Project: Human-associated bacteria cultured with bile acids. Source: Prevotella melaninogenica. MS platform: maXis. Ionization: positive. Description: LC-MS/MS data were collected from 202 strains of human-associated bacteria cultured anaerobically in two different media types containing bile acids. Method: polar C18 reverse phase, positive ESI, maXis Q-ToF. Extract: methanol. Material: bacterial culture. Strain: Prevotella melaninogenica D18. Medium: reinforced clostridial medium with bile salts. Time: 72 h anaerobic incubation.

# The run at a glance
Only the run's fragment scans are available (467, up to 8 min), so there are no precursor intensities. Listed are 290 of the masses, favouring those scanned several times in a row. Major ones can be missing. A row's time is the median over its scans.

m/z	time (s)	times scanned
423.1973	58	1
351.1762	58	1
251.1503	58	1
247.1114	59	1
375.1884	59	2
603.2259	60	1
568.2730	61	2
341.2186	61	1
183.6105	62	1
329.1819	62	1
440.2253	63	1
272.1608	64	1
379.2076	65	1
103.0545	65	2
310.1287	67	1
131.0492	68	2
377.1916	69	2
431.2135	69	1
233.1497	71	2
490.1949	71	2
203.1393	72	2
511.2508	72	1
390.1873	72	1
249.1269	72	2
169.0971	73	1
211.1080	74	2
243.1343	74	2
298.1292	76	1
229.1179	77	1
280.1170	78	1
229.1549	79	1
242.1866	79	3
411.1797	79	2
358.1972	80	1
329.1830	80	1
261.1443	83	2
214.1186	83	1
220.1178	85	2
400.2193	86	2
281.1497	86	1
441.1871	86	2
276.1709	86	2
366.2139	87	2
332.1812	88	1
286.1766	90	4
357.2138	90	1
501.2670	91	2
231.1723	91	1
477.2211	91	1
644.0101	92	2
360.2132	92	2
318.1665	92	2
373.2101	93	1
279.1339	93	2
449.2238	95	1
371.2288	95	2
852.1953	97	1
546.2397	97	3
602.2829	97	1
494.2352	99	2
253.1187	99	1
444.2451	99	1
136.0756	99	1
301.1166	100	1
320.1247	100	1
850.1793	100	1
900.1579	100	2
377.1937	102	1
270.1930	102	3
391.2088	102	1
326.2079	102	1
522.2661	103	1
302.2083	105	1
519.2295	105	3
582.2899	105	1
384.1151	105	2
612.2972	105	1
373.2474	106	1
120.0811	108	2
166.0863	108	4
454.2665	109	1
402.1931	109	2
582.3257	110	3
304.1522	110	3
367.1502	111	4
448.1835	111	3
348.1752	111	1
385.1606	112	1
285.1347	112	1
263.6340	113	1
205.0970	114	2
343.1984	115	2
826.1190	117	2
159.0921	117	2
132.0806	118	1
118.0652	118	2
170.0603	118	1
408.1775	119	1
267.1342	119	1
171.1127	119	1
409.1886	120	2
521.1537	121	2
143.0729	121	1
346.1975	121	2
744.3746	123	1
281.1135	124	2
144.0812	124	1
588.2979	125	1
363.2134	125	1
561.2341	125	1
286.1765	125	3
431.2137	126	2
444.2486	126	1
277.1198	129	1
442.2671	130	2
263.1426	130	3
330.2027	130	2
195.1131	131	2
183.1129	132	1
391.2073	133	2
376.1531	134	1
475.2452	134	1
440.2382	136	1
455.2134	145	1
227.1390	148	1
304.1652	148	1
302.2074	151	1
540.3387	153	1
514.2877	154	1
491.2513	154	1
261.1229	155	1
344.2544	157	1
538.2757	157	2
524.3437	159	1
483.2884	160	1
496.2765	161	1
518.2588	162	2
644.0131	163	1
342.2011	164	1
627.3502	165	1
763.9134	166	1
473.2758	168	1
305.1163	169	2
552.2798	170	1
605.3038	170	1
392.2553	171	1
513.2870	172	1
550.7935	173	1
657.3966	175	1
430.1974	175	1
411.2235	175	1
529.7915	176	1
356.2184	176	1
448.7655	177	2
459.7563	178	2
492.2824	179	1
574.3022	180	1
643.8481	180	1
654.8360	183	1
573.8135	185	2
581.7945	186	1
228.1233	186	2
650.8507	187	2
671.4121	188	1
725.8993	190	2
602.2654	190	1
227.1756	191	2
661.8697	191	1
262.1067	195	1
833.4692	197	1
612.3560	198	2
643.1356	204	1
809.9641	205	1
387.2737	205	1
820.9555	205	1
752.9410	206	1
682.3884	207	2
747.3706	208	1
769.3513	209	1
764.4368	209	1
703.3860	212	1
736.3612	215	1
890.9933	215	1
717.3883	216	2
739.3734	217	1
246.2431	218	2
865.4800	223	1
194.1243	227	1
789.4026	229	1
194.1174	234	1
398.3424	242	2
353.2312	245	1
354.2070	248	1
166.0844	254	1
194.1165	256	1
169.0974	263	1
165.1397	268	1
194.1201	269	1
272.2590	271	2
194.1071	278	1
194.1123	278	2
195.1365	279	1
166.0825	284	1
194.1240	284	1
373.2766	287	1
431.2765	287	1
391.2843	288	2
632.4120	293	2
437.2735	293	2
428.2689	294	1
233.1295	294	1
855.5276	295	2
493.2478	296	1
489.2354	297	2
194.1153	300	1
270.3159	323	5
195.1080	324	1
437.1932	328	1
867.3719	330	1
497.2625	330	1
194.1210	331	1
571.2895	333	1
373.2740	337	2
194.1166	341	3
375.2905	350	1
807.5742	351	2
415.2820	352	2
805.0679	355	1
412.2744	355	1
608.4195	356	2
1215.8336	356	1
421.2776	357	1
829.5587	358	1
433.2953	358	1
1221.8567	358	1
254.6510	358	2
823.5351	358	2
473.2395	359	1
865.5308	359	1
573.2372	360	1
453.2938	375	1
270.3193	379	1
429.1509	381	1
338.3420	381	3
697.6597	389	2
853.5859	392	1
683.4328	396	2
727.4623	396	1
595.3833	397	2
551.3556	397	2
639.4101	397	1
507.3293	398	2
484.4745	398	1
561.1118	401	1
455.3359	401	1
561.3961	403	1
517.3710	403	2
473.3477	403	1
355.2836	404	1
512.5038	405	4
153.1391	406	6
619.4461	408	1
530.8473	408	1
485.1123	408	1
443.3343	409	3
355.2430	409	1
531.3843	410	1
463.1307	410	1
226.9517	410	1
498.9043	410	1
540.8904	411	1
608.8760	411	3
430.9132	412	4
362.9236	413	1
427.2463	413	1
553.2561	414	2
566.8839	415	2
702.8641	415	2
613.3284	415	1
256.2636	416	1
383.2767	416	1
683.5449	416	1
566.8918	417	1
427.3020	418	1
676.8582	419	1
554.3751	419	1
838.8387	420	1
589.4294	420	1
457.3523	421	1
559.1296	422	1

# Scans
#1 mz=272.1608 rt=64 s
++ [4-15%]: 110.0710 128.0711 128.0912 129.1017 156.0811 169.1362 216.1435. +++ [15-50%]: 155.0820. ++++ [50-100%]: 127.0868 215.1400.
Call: Tentatively Gly-Pro-Val, CC(C)C(NC(=O)C1CCCN1C(=O)CN)C(=O)O or a related isomer (C12H21N3O4, [M+H]+).

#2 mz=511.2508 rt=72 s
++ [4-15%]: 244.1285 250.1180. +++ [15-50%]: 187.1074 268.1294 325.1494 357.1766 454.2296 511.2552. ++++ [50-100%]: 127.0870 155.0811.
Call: Tentatively CC(NC(=O)C1CCCN1C(=O)CNC(=O)C1CC(O)CN1C(=O)C1CCCN1C(=O)CN)C(=O)O or a related isomer (C22H34N6O8, [M+H]+). Likely class: Polypeptides.

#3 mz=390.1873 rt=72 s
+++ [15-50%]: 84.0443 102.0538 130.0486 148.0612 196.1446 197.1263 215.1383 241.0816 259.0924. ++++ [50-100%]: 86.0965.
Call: Tentatively Glu-Leu-Glu, CC(C)CC(NC(=O)C(N)CCC(=O)O)C(=O)NC(CCC(=O)O)C(=O)O or a related isomer (C16H27N3O8, [M+H]+). Likely class: Polypeptides.

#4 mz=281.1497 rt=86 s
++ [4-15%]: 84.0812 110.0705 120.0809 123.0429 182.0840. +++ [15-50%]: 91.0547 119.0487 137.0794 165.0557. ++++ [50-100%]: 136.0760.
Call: Tentatively Tyrosyl-Valine, CC(C)C(NC(=O)C(N)Cc1ccc(O)cc1)C(=O)O or a related isomer (C14H20N2O4, [M+H]+). Likely class: Carboxylic acids and derivatives.

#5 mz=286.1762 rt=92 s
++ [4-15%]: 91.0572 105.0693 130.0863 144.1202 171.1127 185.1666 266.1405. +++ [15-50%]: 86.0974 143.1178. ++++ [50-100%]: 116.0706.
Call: C13H24N3O4+; most likely C13H23N3O4 as [M+H]+. No structure assigned. Likely class: Carboxylic acids and derivatives.
Structure candidates for C13H23N3O4 [M+H]+, most likely first:
Gly-Leu-Pro, CC(C)CC(NC(=O)CN)C(=O)N1CCCC1C(=O)O, p=26%
Gly-Ile-Pro, CCC(C)C(NC(=O)CN)C(=O)N1CCCC1C(=O)O, p=11%
CC(C)CC(N)C(=O)NCC(=O)N1CCCC1C(=O)O, p=5%
not listed, p=58%

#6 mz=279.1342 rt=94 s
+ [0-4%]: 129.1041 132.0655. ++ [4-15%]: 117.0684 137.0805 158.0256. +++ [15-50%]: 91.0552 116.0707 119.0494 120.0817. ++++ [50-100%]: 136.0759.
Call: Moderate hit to tyrosyl-proline, NC(Cc1ccc(O)cc1)C(=O)N1CCCC1C(=O)O; C14H18N2O4 as [M+H]+. The formula is firmer than the structure. Compound class: Organic acids and derivatives > Carboxylic acids and derivatives.

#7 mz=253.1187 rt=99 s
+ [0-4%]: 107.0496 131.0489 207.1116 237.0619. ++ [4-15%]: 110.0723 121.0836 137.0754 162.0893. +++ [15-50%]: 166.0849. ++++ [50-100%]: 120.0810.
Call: Tentatively Ser-phe, NC(CO)C(=O)NC(Cc1ccccc1)C(=O)O or a related isomer (C12H16N2O4, [M+H]+).

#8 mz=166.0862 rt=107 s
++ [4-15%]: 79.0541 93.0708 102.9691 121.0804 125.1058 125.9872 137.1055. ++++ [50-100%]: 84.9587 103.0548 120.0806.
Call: [M+H]+ of C9H11NO2, probably Phenylalanine, NC(Cc1ccccc1)C(=O)O.
Structure candidates for C9H11NO2 [M+H]+, most likely first:
Phenylalanine, NC(Cc1ccccc1)C(=O)O, p=87%
not listed, p=13%

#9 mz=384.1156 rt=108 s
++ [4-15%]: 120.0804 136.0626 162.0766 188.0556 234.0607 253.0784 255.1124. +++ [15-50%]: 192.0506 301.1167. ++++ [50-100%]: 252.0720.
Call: [M+H]+ of C14H17N5O8, probably S-N6-succinyladenosine, O=C(O)CC(Nc1ncnc2c1ncn2C1OC(CO)C(O)C1O)C(=O)O.
Structure candidates for C14H17N5O8 [M+H]+, most likely first:
S-N6-succinyladenosine, O=C(O)CC(Nc1ncnc2c1ncn2C1OC(CO)C(O)C1O)C(=O)O, p=89%
not listed, p=11%

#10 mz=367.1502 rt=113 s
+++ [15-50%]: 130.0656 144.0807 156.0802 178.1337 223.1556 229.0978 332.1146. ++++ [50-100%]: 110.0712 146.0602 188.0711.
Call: Tentatively 1-beta-D-Glucopyranosyl-L-tryptophan, NC(Cc1cn(C2OC(CO)C(O)C(O)C2O)c2ccccc12)C(=O)O or a related isomer (C17H22N2O7, [M+H]+).
Structure candidates for C17H22N2O7 [M+H]+, most likely first:
1-beta-D-Glucopyranosyl-L-tryptophan, NC(Cc1cn(C2OC(CO)C(O)C(O)C2O)c2ccccc12)C(=O)O, p=16%
Tryptophan 2-C-mannoside, NC(Cc1c(C2OC(CO)C(O)C(O)C2O)[nH]c2ccccc12)C(=O)O, p=5%
not listed, p=79%

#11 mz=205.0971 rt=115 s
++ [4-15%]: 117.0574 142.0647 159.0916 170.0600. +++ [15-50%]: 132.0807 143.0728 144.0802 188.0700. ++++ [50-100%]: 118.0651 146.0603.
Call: Level 2: Tryptophan | C11H12N2O2 | [M+H]+ | NC(Cc1c[nH]c2ccccc12)C(=O)O. Class: Organoheterocyclic compounds / Indoles and derivatives.

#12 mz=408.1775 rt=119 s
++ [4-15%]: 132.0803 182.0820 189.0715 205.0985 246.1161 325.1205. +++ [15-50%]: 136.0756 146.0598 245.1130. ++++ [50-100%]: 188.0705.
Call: Tentatively Tyr-Pro-Glu, NC(Cc1ccc(O)cc1)C(=O)N1CCCC1C(=O)NC(CCC(=O)O)C(=O)O or a related isomer (C19H25N3O7, [M+H]+).
Structure candidates for C19H25N3O7 [M+H]+, most likely first:
Tyr-Pro-Glu, NC(Cc1ccc(O)cc1)C(=O)N1CCCC1C(=O)NC(CCC(=O)O)C(=O)O, p=41%
not listed, p=59%

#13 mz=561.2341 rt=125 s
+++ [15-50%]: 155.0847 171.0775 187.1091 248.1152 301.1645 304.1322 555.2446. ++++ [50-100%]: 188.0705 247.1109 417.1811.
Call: Likely phosphoramidon, CC(C)CC(NP(=O)(O)OC1OC(C)C(O)C(O)C1O)C(=O)NC(Cc1c[nH]c2ccccc12)C(=O)O or a close isomer (C23H34N3O10P, [M+NH4]+). A better scan would help confirm this.
Structure candidates for C23H34N3O10P [M+NH4]+, most likely first:
phosphoramidon, CC(C)CC(NP(=O)(O)OC1OC(C)C(O)C(O)C1O)C(=O)NC(Cc1c[nH]c2ccccc12)C(=O)O, p=40%
not listed, p=60%

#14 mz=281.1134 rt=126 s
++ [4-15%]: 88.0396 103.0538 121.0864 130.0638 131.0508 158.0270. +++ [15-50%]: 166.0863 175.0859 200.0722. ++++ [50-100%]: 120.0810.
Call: C13H16N2O5, [M+H]+: Asp-Phe or an isomer (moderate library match). NC(CC(=O)O)C(O)=NC(Cc1ccccc1)C(=O)O. Compound class: Organic acids and derivatives / Carboxylic acids and derivatives.

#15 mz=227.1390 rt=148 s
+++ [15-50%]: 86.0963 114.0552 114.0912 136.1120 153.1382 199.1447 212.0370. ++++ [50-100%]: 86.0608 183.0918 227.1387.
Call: Likely cyclo(L-Leu-L-4-Hyp), CC(C)CC1NC(=O)C2CC(O)CN2C1=O or a close isomer (C11H18N2O3, [M+H]+). Likely class: Carboxylic acids and derivatives.
Structure candidates for C11H18N2O3 [M+H]+, most likely first:
cyclo(L-Leu-L-4-Hyp), CC(C)CC1NC(=O)C2CC(O)CN2C1=O, p=26%
CC(C)CC1NC(=O)C2C(O)CCN2C1=O, p=13%
CCC(C)C1NC(=O)C2CC(O)CN2C1=O, p=5%
not listed, p=56%

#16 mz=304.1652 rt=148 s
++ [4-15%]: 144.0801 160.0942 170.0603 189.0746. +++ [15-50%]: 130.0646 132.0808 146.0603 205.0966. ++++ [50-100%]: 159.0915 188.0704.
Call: Tentatively Val-trp, CC(C)C(N)C(=O)NC(Cc1c[nH]c2ccccc12)C(=O)O or a related isomer (C16H21N3O3, [M+H]+). Likely class: Carboxylic acids and derivatives.

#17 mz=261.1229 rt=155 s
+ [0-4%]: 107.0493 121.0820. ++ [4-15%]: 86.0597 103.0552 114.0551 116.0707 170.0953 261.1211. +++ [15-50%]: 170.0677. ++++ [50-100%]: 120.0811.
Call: Level 3: C14H16N2O3 | [M+H]+ | cyclo(Phe-4-Hyp) or isomer | O=C1NC(Cc2ccccc2)C(=O)N2CC(O)CC12

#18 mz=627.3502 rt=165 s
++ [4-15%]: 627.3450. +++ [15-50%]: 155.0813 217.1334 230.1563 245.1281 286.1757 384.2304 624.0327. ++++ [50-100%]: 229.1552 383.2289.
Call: Likely Isoleucine, L-prolyl-phenylalanyl-prolylglycyl-prolyl-, CCC(C)C(NC(=O)C1CCCN1C(=O)CNC(=O)C1CCCN1C(=O)C(Cc1ccccc1)NC(=O)C1CCCN1)C(=O)O or a close isomer (C32H46N6O7, [M+H]+). Likely class: Polypeptides.

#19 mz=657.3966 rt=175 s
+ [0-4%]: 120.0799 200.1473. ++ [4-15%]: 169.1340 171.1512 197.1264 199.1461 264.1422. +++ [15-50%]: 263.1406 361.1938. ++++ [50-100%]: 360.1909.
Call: Likely CC(C)C(N)C(=O)NC(C(=O)NC(C(=O)N1CCCC1C(=O)N1CCCC1C(=O)NC(Cc1ccccc1)C(=O)O)C(C)C)C(C)C or a close isomer (C34H52N6O7, [M+H]+).

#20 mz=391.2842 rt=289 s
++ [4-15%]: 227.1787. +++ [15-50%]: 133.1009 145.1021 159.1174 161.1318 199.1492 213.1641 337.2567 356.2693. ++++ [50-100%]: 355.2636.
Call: cholic acid, C24H40O5, [M+H-H2O]+, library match (level 2). SMILES CC12C(O)CC3C(C(O)CC4CC(O)CCC43C)C1CCC2C(C)CCC(=O)O Could also be CC(CCC(=O)O)C1CCC2(O)C3C(O)CC4CC(O)CCC4(C)C3CCC12C. Class: Lipids and lipid-like molecules / Steroids and steroid derivatives.

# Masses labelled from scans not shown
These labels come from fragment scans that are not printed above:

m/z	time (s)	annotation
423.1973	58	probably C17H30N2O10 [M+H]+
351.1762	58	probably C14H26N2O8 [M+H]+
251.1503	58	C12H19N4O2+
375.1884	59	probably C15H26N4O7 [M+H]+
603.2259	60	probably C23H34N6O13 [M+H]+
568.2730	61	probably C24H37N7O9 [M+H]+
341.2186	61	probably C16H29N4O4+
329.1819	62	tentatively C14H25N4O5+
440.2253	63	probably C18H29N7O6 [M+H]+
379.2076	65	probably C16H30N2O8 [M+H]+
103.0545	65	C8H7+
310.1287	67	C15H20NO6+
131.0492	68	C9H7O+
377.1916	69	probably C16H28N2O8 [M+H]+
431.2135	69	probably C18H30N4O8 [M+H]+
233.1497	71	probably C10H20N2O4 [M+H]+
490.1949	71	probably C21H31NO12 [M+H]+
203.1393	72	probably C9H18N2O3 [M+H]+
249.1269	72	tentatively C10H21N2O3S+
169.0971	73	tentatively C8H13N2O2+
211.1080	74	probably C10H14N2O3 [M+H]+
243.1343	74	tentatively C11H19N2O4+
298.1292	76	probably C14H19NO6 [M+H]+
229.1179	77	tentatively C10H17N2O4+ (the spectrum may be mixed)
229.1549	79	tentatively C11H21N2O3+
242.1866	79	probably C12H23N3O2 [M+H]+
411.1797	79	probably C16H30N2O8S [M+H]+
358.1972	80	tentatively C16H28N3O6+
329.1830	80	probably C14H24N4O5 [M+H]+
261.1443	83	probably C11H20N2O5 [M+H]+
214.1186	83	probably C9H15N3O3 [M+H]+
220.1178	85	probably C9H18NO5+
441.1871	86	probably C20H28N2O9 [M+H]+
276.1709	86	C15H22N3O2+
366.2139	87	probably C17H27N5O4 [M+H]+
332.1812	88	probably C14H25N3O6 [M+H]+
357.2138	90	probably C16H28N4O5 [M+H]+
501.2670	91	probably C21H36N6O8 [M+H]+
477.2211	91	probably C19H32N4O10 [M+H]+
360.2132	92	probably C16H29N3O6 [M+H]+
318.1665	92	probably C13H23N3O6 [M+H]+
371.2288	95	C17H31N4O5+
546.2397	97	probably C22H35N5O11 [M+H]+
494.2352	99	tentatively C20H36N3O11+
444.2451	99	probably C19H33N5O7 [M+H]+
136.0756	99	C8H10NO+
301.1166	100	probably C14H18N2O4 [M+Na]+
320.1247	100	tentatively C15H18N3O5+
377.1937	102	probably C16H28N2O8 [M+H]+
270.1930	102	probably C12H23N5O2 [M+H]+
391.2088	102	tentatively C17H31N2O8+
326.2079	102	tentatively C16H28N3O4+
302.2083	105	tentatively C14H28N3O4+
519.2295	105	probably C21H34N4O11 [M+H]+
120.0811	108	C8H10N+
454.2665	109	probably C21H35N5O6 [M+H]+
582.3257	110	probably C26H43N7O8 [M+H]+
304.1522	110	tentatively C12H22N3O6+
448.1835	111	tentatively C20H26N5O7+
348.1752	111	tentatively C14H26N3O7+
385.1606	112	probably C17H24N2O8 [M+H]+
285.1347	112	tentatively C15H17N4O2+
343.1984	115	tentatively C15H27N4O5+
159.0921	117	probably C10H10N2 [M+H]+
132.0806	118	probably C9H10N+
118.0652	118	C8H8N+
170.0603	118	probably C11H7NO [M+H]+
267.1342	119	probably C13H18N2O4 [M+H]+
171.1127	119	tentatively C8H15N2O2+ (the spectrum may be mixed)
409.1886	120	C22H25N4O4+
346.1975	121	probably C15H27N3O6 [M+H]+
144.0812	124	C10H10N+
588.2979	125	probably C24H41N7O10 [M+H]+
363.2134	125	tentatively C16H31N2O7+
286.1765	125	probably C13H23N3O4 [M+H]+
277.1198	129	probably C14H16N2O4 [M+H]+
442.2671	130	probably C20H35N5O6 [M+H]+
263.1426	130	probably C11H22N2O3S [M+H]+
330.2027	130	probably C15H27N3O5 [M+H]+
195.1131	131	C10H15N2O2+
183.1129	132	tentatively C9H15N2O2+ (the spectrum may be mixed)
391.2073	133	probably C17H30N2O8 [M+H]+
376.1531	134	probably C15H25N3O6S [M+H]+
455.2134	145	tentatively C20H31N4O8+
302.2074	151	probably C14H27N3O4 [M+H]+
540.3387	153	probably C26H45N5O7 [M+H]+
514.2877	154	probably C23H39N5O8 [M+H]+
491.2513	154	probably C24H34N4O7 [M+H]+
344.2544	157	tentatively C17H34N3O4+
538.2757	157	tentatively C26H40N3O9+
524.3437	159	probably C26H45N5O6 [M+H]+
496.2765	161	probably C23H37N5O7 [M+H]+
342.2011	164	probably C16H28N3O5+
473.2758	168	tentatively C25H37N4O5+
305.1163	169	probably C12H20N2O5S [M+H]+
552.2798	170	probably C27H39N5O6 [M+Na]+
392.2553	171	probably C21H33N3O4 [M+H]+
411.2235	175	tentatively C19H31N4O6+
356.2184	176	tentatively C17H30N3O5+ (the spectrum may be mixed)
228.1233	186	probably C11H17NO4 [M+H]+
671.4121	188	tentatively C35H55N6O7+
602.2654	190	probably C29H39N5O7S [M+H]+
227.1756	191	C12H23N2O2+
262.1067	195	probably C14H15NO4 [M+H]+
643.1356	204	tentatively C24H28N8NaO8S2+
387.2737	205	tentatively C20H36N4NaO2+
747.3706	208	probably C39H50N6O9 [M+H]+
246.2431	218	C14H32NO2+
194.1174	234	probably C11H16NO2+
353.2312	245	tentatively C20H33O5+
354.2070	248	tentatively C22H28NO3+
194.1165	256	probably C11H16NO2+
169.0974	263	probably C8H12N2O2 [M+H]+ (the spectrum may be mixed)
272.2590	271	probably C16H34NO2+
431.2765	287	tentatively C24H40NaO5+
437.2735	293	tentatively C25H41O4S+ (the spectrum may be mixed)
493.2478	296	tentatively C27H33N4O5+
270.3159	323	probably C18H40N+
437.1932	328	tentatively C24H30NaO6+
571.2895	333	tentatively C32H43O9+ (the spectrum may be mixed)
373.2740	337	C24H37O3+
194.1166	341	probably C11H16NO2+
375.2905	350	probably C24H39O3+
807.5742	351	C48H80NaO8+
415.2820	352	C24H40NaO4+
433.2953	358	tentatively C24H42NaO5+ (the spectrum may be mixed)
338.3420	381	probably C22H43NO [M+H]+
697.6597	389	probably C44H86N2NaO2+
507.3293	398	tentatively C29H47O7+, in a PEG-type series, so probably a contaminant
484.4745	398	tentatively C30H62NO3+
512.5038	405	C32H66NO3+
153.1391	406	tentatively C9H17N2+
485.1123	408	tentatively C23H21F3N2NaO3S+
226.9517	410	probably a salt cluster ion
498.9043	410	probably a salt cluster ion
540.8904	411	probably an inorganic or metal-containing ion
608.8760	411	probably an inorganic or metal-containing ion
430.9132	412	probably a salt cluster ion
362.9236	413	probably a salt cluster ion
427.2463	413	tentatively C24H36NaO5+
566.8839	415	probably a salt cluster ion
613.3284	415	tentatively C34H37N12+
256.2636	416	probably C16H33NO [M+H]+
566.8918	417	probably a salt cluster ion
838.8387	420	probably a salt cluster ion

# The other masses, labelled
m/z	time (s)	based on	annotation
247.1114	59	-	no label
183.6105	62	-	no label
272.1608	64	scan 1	tentatively Gly-Pro-Val or an isomer, C12H21N3O4 [M+H]+
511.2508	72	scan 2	tentatively CC(NC(=O)C1CCCN1C(=O)CNC(=O)C1CC(O)CN1C(=O)C1CCCN1C(=O)CN)C(=O)O or an isomer, C22H34N6O8 [M+H]+
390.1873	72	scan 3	tentatively Glu-Leu-Glu or an isomer, C16H27N3O8 [M+H]+
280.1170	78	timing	probably [M+H-H2O]+ of the molecule that gives 298.1292 (C14H19NO6)
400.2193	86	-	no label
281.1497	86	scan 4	tentatively Tyrosyl-Valine or an isomer, C14H20N2O4 [M+H]+
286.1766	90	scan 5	probably C13H23N3O4 [M+H]+
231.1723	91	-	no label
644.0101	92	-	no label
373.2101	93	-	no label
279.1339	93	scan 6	tentatively tyrosyl-proline or an isomer, C14H18N2O4 [M+H]+
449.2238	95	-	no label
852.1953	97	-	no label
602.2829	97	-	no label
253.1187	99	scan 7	tentatively Ser-phe or an isomer, C12H16N2O4 [M+H]+
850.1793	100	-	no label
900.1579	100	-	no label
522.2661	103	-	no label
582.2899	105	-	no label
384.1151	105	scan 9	likely S-N6-succinyladenosine, C14H17N5O8 [M+H]+
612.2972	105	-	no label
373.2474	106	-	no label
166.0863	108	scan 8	likely Phenylalanine, C9H11NO2 [M+H]+
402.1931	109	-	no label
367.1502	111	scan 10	tentatively 1-beta-D-Glucopyranosyl-L-tryptophan or an isomer, C17H22N2O7 [M+H]+
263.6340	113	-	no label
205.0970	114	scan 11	putatively Tryptophan, C11H12N2O2 [M+H]+
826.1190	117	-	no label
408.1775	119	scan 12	tentatively Tyr-Pro-Glu or an isomer, C19H25N3O7 [M+H]+
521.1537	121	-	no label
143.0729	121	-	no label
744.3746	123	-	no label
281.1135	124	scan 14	tentatively Asp-Phe or an isomer, C13H16N2O5 [M+H]+
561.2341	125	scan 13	likely phosphoramidon or an isomer, C23H34N3O10P [M+NH4]+
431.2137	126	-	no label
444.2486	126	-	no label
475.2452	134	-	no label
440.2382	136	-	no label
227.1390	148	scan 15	likely cyclo(L-Leu-L-4-Hyp) or an isomer, C11H18N2O3 [M+H]+
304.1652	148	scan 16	tentatively Val-trp or an isomer, C16H21N3O3 [M+H]+
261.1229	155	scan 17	tentatively cyclo(Phe-4-Hyp) or an isomer, C14H16N2O3 [M+H]+
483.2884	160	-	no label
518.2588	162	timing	probably [M+Na]+ of the molecule that gives 496.2765 (C23H37N5O7)
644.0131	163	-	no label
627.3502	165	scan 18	likely Isoleucine, L-prolyl-phenylalanyl-prolylglycyl-prolyl- or an isomer, C32H46N6O7 [M+H]+
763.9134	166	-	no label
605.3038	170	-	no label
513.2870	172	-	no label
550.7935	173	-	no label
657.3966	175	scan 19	likely CC(C)C(N)C(=O)NC(C(=O)NC(C(=O)N1CCCC1C(=O)N1CCCC1C(=O)NC(Cc1ccccc1)C(=O)O)C(C)C)C(C)C or an isomer, C34H52N6O7 [M+H]+
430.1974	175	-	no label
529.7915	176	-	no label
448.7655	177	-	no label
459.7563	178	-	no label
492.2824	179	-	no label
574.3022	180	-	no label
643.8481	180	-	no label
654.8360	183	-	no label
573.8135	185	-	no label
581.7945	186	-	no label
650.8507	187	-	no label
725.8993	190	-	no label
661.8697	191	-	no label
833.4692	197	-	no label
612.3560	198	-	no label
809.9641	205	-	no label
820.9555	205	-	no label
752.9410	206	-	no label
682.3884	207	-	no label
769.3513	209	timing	probably [M+Na]+ of the molecule that gives 747.3706 (C39H50N6O9)
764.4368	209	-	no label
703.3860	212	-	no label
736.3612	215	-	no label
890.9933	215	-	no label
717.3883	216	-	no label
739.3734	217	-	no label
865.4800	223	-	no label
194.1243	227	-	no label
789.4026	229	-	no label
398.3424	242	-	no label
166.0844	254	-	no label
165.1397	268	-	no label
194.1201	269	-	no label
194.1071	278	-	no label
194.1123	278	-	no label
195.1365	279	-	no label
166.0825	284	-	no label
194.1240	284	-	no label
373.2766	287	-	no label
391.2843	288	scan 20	putatively cholic acid or an isomer, C24H40O5 [M+H-H2O]+
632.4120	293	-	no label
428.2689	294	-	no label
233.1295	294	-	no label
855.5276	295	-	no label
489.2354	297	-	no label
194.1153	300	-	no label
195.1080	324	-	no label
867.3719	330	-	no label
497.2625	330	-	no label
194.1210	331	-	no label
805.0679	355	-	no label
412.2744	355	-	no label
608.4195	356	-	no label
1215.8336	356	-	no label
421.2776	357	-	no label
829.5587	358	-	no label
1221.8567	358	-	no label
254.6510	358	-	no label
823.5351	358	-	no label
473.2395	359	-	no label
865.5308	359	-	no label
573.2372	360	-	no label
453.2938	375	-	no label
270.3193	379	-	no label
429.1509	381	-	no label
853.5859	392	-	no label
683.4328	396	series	probably an ethoxylated polymer, in a series with steps of C2H4O
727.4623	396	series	probably an ethoxylated polymer, in a series with steps of C2H4O
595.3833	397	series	probably an ethoxylated polymer, in a series with steps of C2H4O
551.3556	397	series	probably an ethoxylated polymer, in a series with steps of C2H4O
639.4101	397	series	probably an ethoxylated polymer, in a series with steps of C2H4O
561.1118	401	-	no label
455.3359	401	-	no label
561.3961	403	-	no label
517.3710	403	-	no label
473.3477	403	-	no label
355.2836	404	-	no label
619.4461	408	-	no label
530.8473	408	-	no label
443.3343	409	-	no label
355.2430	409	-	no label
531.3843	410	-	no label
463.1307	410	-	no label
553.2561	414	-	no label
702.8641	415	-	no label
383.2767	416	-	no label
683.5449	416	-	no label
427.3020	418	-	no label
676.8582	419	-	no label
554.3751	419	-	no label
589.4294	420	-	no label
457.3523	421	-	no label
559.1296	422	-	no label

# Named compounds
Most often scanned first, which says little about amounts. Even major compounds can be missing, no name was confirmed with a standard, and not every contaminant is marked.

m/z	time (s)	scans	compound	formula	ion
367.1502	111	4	tentatively 1-beta-D-Glucopyranosyl-L-tryptophan or an isomer	C17H22N2O7	[M+H]+
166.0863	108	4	likely Phenylalanine	C9H11NO2	[M+H]+
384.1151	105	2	likely S-N6-succinyladenosine	C14H17N5O8	[M+H]+
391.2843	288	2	putatively cholic acid or an isomer	C24H40O5	[M+H-H2O]+
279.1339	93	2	tentatively tyrosyl-proline or an isomer	C14H18N2O4	[M+H]+
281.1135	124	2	tentatively Asp-Phe or an isomer	C13H16N2O5	[M+H]+
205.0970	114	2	putatively Tryptophan	C11H12N2O2	[M+H]+
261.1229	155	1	tentatively cyclo(Phe-4-Hyp) or an isomer	C14H16N2O3	[M+H]+
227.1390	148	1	likely cyclo(L-Leu-L-4-Hyp) or an isomer	C11H18N2O3	[M+H]+
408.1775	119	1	tentatively Tyr-Pro-Glu or an isomer	C19H25N3O7	[M+H]+
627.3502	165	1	likely Isoleucine, L-prolyl-phenylalanyl-prolylglycyl-prolyl- or an isomer	C32H46N6O7	[M+H]+
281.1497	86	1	tentatively Tyrosyl-Valine or an isomer	C14H20N2O4	[M+H]+
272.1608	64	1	tentatively Gly-Pro-Val or an isomer	C12H21N3O4	[M+H]+
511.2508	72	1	tentatively CC(NC(=O)C1CCCN1C(=O)CNC(=O)C1CC(O)CN1C(=O)C1CCCN1C(=O)CN)C(=O)O or an isomer	C22H34N6O8	[M+H]+
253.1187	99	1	tentatively Ser-phe or an isomer	C12H16N2O4	[M+H]+
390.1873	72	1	tentatively Glu-Leu-Glu or an isomer	C16H27N3O8	[M+H]+
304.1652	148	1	tentatively Val-trp or an isomer	C16H21N3O3	[M+H]+
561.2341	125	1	likely phosphoramidon or an isomer	C23H34N3O10P	[M+NH4]+
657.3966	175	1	likely CC(C)C(N)C(=O)NC(C(=O)NC(C(=O)N1CCCC1C(=O)N1CCCC1C(=O)NC(Cc1ccccc1)C(=O)O)C(C)C)C(C)C or an isomer	C34H52N6O7	[M+H]+